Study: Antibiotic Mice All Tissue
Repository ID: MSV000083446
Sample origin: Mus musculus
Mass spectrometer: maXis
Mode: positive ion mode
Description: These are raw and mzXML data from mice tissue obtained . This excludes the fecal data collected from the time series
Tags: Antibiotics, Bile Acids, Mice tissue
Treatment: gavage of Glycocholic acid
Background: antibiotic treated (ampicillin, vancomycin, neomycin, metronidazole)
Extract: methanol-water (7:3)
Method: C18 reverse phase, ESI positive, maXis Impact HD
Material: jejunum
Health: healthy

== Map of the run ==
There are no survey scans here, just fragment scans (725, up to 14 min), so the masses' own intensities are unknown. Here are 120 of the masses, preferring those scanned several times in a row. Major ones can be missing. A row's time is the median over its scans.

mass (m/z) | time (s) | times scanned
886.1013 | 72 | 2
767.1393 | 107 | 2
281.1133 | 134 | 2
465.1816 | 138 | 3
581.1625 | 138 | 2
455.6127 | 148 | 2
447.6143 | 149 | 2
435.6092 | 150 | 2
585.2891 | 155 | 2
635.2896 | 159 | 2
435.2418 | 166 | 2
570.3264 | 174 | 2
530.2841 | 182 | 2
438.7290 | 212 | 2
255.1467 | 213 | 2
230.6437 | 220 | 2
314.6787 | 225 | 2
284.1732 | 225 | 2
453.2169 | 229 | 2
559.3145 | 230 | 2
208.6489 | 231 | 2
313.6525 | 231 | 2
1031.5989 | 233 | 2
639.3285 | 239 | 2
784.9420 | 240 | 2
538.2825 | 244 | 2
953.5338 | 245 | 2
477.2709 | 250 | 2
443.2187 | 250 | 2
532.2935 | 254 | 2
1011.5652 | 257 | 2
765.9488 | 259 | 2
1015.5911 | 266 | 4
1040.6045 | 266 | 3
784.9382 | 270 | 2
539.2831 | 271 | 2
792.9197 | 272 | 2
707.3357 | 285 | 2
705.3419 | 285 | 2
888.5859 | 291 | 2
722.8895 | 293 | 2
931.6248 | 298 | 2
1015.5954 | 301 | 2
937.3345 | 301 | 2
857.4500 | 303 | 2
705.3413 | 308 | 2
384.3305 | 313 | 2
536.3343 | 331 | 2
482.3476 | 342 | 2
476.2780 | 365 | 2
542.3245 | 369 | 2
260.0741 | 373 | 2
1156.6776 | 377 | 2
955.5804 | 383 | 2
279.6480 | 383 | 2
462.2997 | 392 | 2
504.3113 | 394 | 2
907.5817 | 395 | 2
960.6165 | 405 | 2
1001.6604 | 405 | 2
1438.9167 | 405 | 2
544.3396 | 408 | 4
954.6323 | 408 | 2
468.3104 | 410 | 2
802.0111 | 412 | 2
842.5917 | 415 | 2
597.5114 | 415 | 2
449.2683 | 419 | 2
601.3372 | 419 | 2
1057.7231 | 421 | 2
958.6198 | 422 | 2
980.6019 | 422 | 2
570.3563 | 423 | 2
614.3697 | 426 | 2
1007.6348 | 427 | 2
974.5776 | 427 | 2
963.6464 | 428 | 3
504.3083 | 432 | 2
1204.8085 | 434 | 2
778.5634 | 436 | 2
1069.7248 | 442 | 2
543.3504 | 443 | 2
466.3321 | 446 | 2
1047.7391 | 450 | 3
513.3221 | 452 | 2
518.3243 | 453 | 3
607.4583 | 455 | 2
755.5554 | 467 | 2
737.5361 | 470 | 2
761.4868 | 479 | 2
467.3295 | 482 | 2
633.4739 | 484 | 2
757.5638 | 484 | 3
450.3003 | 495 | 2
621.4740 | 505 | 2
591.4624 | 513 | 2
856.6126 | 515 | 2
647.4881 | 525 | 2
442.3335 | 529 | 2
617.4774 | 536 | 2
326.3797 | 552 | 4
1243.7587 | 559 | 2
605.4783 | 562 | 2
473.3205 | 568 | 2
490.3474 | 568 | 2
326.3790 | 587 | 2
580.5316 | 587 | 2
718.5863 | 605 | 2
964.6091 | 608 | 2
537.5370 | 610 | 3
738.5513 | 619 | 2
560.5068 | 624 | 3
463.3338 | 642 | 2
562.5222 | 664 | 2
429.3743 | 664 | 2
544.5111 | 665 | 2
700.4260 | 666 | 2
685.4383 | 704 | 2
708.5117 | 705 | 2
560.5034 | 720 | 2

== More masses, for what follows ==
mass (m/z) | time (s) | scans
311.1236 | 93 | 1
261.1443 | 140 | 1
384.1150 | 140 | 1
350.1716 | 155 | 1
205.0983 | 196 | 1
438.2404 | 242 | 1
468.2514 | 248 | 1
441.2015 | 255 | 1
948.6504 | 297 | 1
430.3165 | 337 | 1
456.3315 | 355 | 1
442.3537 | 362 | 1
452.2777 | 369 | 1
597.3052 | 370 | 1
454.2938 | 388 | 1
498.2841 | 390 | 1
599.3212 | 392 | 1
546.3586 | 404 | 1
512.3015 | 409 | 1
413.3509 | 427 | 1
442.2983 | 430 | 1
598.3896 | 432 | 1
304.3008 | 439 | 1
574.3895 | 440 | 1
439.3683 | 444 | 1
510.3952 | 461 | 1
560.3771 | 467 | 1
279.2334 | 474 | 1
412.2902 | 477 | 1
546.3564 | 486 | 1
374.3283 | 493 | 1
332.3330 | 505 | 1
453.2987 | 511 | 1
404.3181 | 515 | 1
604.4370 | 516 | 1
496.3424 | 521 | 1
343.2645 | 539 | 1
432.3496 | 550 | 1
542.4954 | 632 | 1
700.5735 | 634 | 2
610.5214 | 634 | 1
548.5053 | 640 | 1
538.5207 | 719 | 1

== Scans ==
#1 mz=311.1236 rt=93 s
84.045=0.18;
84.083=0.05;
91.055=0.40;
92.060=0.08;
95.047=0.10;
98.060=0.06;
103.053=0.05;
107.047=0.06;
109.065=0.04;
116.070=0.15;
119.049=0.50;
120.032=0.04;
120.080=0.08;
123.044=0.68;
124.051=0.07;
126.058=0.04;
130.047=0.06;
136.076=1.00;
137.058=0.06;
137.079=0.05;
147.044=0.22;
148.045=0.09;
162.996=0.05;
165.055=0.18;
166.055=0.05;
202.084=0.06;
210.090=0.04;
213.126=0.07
Likely Glutamyltyrosine, NC(CCC(=O)NC(Cc1ccc(O)cc1)C(=O)O)C(=O)O (C14H18N2O6, [M+H]+). (p = 0.89).
Chance of each structure for C14H18N2O6 [M+H]+: 0.89 Glutamyltyrosine, NC(CCC(=O)NC(Cc1ccc(O)cc1)C(=O)O)C(=O)O; 0.11 none of these

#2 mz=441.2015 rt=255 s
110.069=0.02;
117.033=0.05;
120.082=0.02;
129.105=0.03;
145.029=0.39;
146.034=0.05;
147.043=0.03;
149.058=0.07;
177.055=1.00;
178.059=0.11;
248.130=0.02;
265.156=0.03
[M+H]+ of C24H28N2O6. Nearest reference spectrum Diferuloyl putrescine, COc1cc(C=CC(=O)NCCCCNC(=O)C=Cc2ccc(O)c(OC)c2)ccc1O; the fit is partial, so an isomer is as likely.

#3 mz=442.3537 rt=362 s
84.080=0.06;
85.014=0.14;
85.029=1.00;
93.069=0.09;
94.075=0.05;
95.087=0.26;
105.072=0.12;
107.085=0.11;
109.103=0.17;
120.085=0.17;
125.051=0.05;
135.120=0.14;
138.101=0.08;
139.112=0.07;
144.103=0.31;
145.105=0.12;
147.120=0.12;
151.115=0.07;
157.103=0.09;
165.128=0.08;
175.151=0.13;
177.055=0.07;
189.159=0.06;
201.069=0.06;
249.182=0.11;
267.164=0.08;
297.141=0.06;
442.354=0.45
Level 3: CAR 18:1;O | C25H47NO5 | [M+H]+.

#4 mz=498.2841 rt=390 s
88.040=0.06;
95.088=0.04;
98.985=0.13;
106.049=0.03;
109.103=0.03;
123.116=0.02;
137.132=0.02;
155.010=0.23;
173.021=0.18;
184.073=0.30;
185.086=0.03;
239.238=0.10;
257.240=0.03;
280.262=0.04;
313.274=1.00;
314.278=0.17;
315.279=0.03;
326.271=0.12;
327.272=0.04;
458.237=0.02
Tentatively the lipid LPS 16:0 (C22H44NO9P, [M+H]+). (p = 0.67)

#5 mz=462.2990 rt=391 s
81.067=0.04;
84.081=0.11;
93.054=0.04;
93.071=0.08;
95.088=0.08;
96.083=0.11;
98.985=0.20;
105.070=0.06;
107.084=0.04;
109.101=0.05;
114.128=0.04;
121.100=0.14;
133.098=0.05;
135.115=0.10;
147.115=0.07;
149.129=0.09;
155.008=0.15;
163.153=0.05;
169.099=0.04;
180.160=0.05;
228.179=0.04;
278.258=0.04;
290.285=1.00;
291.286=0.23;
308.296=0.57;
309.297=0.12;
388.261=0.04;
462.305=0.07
Likely the lipid LPE O-18:3 (C23H44NO6P, [M+H]+). (p = 0.84)

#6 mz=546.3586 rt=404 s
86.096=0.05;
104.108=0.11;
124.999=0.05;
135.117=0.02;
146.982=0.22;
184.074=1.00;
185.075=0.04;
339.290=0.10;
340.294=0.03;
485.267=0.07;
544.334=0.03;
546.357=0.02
Likely the lipid LPC 20:3 (C28H52NO7P, [M+H]+). (p = 0.71)

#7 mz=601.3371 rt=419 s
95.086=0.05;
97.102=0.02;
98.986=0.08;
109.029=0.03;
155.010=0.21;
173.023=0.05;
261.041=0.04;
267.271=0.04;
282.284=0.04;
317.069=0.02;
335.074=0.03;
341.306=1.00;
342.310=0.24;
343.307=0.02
Likely the lipid LPI 18:0 (C27H53O12P, [M+H]+). (p = 0.77)

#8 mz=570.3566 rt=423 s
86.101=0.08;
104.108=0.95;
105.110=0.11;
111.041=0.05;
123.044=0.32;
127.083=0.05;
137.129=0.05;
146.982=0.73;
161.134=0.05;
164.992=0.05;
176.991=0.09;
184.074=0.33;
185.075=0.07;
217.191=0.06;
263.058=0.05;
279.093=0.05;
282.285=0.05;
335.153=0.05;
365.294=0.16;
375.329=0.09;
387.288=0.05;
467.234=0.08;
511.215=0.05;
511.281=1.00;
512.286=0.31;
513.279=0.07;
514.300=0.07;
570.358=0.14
Tentatively the lipid LPC 20:2 (C28H54NO7P, [M+Na]+). (p = 0.59)

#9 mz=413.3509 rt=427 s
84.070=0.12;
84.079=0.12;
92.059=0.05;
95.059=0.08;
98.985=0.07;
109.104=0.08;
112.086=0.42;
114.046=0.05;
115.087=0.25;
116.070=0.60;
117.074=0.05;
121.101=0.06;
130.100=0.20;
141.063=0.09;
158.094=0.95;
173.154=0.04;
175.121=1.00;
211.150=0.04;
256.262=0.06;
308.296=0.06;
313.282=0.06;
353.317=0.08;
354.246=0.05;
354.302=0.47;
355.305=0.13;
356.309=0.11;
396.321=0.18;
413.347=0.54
Level 3: C22H44N4O3 | [M+H]+ | C16:0 N-Acyl Arginine or isomer | CCCCCCCCCCCCCCCC(=O)NC(CCCN=C(N)N)C(=O)O Chain isomers are possible.

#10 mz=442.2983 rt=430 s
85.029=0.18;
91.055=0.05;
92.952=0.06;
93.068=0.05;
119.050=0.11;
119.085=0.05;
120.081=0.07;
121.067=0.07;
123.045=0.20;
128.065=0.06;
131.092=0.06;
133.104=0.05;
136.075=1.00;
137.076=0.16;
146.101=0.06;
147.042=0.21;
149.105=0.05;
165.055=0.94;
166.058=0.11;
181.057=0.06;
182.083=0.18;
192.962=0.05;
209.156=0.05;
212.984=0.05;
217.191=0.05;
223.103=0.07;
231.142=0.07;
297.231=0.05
Tentatively the lipid FA 18:3 amide of tyrosine (C27H39NO4, [M+H]+). This scan alone may not settle the call. (p = 0.52)

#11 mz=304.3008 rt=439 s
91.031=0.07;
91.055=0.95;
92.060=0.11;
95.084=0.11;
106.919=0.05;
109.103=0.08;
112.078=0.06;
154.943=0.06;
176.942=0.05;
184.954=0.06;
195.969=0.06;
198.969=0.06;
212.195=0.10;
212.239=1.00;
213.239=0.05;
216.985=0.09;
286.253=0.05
[M]+ of C21H38N; probably Benzododecinium, CCCCCCCCCCCC[N+](C)(C)Cc1ccccc1 or a near isomer. (p = 0.89) Class: Benzene and substituted derivatives. This scan alone may not settle the call.

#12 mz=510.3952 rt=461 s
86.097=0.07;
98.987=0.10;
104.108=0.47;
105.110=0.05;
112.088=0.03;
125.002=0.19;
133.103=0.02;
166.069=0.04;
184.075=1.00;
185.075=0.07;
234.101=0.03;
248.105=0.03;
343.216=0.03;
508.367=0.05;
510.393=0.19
Likely the lipid LPC O-18:0 (C26H56NO6P, [M+H]+). (p = 0.76)

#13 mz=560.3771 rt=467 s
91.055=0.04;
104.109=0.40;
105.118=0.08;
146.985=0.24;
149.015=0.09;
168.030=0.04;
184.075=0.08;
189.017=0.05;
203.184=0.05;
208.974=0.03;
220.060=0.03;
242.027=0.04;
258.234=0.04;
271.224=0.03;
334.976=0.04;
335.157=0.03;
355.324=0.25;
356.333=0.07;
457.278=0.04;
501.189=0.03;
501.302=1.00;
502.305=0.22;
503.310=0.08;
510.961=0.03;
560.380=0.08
Tentatively the lipid LPC 19:0 (C27H56NO7P, [M+Na]+). (p = 0.55)

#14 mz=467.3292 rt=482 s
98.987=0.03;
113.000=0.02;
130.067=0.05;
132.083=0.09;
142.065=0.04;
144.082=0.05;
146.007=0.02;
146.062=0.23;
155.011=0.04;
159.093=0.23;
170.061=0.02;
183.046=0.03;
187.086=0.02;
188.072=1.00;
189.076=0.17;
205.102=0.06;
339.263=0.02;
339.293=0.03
Lipid FA 18:2 amide of tryptophan (C29H42N2O3, [M+H]+), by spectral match. Double-bond position and branching are not determined. Compound class: N-acyl amide.

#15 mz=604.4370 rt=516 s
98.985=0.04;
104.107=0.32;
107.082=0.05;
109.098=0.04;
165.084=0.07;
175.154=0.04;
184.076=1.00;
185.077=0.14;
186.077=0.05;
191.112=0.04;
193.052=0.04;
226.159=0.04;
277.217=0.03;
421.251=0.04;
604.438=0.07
Level 3: LPC 24:2 | C32H62NO7P | [M+H]+.

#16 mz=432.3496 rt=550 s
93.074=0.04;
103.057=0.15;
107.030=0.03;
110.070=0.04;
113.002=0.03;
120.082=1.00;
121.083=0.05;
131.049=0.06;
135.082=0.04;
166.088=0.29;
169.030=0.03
C27H45NO3, [M+H]+, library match (level 2). SMILES CCCCCCCCCCCCCCCCCC(=O)NC(Cc1ccccc1)C(=O)O Chain isomers are possible.

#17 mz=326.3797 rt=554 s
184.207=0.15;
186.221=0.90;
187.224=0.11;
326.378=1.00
Didecyl-dimethylammonium, CCCCCCCCCC[N+](C)(C)CCCCCCCCCC or a close isomer (C22H48N, [M]+). (p = 0.96) Class: Organonitrogen compounds.

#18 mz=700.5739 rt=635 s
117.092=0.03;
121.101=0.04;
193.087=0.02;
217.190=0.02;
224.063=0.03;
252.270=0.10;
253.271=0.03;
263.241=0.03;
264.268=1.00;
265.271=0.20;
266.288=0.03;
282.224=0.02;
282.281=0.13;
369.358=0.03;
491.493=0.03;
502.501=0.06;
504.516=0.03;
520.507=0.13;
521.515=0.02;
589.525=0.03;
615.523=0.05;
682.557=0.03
[M+H]+ of HexCer 18:1;O2/16:0, C40H77NO8 (rule-based lipid annotation).

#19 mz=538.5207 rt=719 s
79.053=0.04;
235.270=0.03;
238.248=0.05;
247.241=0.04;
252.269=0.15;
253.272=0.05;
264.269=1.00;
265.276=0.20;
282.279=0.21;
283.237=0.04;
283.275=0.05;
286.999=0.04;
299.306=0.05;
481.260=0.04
Cer 18:1;O2/16:0, C34H67NO3, [M+H]+; ceramide by its class-specific fragments.

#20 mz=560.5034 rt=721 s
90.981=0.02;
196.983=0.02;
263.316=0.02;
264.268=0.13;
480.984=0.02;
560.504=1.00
Elutes with scan 19, and the two masses fit one molecule, C34H67NO3, as [M+H]+ there and [M+Na]+ here. Likely the lipid Cer 34:1;O2 (C34H67NO3, [M+Na]+). This ion alone may not settle the call. (p = 0.72)

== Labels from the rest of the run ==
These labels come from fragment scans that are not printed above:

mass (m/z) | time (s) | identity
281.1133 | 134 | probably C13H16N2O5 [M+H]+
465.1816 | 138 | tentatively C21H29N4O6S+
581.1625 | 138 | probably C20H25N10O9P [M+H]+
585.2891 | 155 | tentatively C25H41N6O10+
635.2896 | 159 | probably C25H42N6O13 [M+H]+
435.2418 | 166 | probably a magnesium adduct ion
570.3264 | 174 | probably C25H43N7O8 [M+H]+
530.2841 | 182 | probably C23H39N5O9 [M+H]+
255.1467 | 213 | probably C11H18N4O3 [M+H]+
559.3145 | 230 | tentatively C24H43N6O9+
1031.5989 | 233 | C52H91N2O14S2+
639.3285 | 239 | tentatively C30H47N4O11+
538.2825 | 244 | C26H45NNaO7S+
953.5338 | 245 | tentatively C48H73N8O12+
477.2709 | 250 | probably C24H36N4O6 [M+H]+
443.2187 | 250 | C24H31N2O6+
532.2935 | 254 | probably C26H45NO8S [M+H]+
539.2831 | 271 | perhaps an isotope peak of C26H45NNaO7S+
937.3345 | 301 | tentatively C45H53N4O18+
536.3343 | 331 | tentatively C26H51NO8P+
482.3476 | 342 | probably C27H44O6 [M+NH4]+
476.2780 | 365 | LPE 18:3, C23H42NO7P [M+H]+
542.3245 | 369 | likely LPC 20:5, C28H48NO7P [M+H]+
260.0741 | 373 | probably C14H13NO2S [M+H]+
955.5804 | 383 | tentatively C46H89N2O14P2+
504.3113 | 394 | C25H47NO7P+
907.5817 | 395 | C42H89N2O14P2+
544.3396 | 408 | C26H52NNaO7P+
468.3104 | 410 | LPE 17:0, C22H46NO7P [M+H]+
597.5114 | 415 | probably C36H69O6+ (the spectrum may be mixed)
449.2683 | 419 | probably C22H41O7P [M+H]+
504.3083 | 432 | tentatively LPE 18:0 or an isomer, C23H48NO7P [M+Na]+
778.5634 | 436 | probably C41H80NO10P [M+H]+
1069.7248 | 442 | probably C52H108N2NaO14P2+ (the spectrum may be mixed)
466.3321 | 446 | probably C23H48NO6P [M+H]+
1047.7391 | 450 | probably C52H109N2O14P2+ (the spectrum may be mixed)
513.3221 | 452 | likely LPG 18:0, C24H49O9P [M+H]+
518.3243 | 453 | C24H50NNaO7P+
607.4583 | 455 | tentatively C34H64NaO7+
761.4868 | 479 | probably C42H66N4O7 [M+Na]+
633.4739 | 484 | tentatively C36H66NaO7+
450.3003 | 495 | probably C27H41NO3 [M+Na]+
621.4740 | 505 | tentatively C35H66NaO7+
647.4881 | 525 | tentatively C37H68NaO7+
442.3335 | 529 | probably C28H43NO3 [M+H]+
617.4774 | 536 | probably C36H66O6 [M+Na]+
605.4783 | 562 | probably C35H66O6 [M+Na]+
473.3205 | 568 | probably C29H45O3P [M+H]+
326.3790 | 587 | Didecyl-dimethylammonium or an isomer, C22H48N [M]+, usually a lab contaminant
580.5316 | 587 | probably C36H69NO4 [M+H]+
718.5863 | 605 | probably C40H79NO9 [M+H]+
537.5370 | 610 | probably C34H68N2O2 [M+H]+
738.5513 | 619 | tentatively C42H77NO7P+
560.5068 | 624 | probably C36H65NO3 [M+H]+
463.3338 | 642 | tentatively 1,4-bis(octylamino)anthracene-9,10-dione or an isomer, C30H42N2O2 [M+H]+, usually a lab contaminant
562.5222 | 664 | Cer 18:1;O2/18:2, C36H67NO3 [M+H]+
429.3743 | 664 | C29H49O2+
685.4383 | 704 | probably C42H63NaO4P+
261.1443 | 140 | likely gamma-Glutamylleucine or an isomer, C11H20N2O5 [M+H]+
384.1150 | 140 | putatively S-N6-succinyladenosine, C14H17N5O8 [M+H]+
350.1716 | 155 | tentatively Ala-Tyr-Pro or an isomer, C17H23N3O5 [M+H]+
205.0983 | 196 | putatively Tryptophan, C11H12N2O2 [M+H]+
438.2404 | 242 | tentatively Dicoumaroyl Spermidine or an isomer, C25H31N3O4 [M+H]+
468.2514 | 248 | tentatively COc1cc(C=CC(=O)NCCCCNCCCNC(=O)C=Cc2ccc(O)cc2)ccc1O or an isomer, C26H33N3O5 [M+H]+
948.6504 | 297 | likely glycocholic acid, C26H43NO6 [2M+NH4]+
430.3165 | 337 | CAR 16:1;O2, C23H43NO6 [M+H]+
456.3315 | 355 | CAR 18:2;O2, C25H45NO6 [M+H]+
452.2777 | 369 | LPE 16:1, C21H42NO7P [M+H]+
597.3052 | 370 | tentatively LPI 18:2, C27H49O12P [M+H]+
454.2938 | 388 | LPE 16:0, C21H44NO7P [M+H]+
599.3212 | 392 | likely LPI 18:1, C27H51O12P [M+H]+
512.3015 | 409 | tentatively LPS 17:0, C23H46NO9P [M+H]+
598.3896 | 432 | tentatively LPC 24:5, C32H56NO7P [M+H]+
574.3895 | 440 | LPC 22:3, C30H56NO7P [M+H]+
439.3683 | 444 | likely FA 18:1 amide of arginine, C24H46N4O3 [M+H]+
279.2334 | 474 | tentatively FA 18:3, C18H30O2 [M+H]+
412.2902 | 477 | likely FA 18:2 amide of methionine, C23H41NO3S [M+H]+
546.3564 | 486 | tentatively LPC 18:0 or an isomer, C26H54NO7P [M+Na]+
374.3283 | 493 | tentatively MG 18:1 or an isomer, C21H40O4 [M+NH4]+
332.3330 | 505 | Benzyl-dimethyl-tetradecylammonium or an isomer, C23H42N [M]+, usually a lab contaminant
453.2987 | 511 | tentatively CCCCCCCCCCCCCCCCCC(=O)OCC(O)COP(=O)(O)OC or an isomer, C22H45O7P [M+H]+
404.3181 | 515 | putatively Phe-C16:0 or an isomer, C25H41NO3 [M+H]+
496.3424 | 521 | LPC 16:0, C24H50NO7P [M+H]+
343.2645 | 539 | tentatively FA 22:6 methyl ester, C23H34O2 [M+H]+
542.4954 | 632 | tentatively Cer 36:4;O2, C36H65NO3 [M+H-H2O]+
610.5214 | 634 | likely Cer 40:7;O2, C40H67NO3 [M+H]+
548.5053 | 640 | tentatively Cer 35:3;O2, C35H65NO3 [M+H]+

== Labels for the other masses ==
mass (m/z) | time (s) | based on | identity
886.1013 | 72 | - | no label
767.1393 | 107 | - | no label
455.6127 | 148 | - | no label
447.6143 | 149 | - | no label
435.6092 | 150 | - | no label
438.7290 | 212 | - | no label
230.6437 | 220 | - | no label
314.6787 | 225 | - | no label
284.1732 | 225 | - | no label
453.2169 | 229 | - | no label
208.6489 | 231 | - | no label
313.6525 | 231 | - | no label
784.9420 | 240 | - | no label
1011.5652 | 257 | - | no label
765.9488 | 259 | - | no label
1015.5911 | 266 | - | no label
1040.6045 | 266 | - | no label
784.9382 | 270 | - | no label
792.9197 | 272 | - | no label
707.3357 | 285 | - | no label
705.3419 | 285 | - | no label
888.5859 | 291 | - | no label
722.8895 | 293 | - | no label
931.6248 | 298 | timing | probably [2M+H]+ of the molecule that gives 948.6504 (likely glycocholic acid)
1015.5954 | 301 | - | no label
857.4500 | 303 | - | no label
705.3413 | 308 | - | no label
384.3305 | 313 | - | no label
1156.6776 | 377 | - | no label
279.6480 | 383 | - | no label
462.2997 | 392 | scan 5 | likely LPE O-18:3, C23H44NO6P [M+H]+
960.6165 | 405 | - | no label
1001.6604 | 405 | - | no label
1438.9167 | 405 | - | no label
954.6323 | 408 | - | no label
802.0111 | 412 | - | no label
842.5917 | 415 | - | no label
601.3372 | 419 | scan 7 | likely LPI 18:0, C27H53O12P [M+H]+
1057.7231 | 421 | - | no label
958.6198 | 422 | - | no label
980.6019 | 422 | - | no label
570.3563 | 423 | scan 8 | tentatively LPC 20:2, C28H54NO7P [M+Na]+
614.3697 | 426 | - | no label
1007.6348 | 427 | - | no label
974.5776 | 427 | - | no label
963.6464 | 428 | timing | probably [2M+H]+ of the molecule that gives 504.3083 (tentatively LPE 18:0 or an isomer)
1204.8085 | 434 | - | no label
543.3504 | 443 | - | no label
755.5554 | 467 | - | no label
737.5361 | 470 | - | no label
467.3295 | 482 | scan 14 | putatively FA 18:2 amide of tryptophan, C29H42N2O3 [M+H]+
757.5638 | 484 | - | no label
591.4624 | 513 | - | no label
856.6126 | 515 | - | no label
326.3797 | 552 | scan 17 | Didecyl-dimethylammonium or an isomer, C22H48N [M]+, usually a lab contaminant
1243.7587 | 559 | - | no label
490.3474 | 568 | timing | probably [M+NH4]+ of the molecule that gives 473.3205 (C29H45O3P)
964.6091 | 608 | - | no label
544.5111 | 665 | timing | probably [M+H-H2O]+ of the molecule that gives 562.5222 (Cer 18:1;O2/18:2)
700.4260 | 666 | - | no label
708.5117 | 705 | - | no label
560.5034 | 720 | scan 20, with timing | probably [M+Na]+ of the molecule that gives 538.5207 (Cer 18:1;O2/16:0)
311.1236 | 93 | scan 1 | likely Glutamyltyrosine, C14H18N2O6 [M+H]+
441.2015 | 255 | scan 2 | tentatively Diferuloyl putrescine or an isomer, C24H28N2O6 [M+H]+
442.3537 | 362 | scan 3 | CAR 18:1;O, C25H47NO5 [M+H]+
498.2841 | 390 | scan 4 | tentatively LPS 16:0, C22H44NO9P [M+H]+
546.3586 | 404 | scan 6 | likely LPC 20:3, C28H52NO7P [M+H]+
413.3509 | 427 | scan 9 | tentatively C16:0 N-Acyl Arginine or an isomer, C22H44N4O3 [M+H]+
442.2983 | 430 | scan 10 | tentatively FA 18:3 amide of tyrosine, C27H39NO4 [M+H]+
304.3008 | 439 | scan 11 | likely Benzododecinium or an isomer, C21H38N [M]+, usually a lab contaminant
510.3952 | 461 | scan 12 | likely LPC O-18:0, C26H56NO6P [M+H]+
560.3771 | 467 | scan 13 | tentatively LPC 19:0, C27H56NO7P [M+Na]+
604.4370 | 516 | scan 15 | LPC 24:2, C32H62NO7P [M+H]+
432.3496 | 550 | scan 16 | putatively CCCCCCCCCCCCCCCCCC(=O)NC(Cc1ccccc1)C(=O)O or an isomer, C27H45NO3 [M+H]+
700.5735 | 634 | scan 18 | HexCer 18:1;O2/16:0, C40H77NO8 [M+H]+
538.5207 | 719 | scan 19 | Cer 18:1;O2/16:0, C34H67NO3 [M+H]+

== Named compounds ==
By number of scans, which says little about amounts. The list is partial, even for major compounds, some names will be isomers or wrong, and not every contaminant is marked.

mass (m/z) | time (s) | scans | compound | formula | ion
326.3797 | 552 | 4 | Didecyl-dimethylammonium or an isomer, usually a lab contaminant | C22H48N | [M]+
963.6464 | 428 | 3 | tentatively LPE 18:0 or an isomer | C23H48NO7P | probably [2M+H]+
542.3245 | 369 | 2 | likely LPC 20:5 | C28H48NO7P | [M+H]+
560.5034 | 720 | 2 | Cer 18:1;O2/16:0 | C34H67NO3 | probably [M+Na]+
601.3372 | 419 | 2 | likely LPI 18:0 | C27H53O12P | [M+H]+
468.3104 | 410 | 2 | LPE 17:0 | C22H46NO7P | [M+H]+
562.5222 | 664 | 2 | Cer 18:1;O2/18:2 | C36H67NO3 | [M+H]+
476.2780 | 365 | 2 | LPE 18:3 | C23H42NO7P | [M+H]+
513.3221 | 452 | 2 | likely LPG 18:0 | C24H49O9P | [M+H]+
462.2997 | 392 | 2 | likely LPE O-18:3 | C23H44NO6P | [M+H]+
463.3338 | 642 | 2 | tentatively 1,4-bis(octylamino)anthracene-9,10-dione or an isomer, usually a lab contaminant | C30H42N2O2 | [M+H]+
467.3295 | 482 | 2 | putatively FA 18:2 amide of tryptophan | C29H42N2O3 | [M+H]+
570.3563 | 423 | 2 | tentatively LPC 20:2 | C28H54NO7P | [M+Na]+
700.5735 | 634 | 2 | HexCer 18:1;O2/16:0 | C40H77NO8 | [M+H]+
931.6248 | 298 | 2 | likely glycocholic acid | C26H43NO6 | probably [2M+H]+
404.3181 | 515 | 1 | putatively Phe-C16:0 or an isomer | C25H41NO3 | [M+H]+
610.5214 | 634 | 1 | likely Cer 40:7;O2 | C40H67NO3 | [M+H]+
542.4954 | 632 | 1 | tentatively Cer 36:4;O2 | C36H65NO3 | [M+H-H2O]+
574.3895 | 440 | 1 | LPC 22:3 | C30H56NO7P | [M+H]+
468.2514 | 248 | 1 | tentatively COc1cc(C=CC(=O)NCCCCNCCCNC(=O)C=Cc2ccc(O)cc2)ccc1O or an isomer | C26H33N3O5 | [M+H]+
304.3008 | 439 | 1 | likely Benzododecinium or an isomer, usually a lab contaminant | C21H38N | [M]+
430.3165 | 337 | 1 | CAR 16:1;O2 | C23H43NO6 | [M+H]+
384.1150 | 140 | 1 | putatively S-N6-succinyladenosine | C14H17N5O8 | [M+H]+
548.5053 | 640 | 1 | tentatively Cer 35:3;O2 | C35H65NO3 | [M+H]+
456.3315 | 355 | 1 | CAR 18:2;O2 | C25H45NO6 | [M+H]+
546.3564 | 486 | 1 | tentatively LPC 18:0 or an isomer | C26H54NO7P | [M+Na]+
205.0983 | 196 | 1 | putatively Tryptophan | C11H12N2O2 | [M+H]+
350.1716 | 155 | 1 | tentatively Ala-Tyr-Pro or an isomer | C17H23N3O5 | [M+H]+
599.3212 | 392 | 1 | likely LPI 18:1 | C27H51O12P | [M+H]+
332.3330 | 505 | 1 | Benzyl-dimethyl-tetradecylammonium or an isomer, usually a lab contaminant | C23H42N | [M]+
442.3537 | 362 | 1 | CAR 18:1;O | C25H47NO5 | [M+H]+
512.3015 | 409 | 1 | tentatively LPS 17:0 | C23H46NO9P | [M+H]+
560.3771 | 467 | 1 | tentatively LPC 19:0 | C27H56NO7P | [M+Na]+
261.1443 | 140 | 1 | likely gamma-Glutamylleucine or an isomer | C11H20N2O5 | [M+H]+
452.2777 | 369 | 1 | LPE 16:1 | C21H42NO7P | [M+H]+
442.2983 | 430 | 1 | tentatively FA 18:3 amide of tyrosine | C27H39NO4 | [M+H]+
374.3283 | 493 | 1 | tentatively MG 18:1 or an isomer | C21H40O4 | [M+NH4]+
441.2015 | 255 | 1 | tentatively Diferuloyl putrescine or an isomer | C24H28N2O6 | [M+H]+
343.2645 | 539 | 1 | tentatively FA 22:6 methyl ester | C23H34O2 | [M+H]+
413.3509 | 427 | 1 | tentatively C16:0 N-Acyl Arginine or an isomer | C22H44N4O3 | [M+H]+
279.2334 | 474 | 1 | tentatively FA 18:3 | C18H30O2 | [M+H]+
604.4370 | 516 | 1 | LPC 24:2 | C32H62NO7P | [M+H]+
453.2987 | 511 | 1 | tentatively CCCCCCCCCCCCCCCCCC(=O)OCC(O)COP(=O)(O)OC or an isomer | C22H45O7P | [M+H]+
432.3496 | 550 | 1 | putatively CCCCCCCCCCCCCCCCCC(=O)NC(Cc1ccccc1)C(=O)O or an isomer | C27H45NO3 | [M+H]+
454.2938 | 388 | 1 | LPE 16:0 | C21H44NO7P | [M+H]+
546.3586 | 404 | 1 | likely LPC 20:3 | C28H52NO7P | [M+H]+
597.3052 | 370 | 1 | tentatively LPI 18:2 | C27H49O12P | [M+H]+
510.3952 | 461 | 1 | likely LPC O-18:0 | C26H56NO6P | [M+H]+
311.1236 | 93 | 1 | likely Glutamyltyrosine | C14H18N2O6 | [M+H]+
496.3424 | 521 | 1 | LPC 16:0 | C24H50NO7P | [M+H]+
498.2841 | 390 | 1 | tentatively LPS 16:0 | C22H44NO9P | [M+H]+
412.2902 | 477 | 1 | likely FA 18:2 amide of methionine | C23H41NO3S | [M+H]+
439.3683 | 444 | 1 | likely FA 18:1 amide of arginine | C24H46N4O3 | [M+H]+
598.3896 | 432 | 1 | tentatively LPC 24:5 | C32H56NO7P | [M+H]+
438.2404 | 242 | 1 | tentatively Dicoumaroyl Spermidine or an isomer | C25H31N3O4 | [M+H]+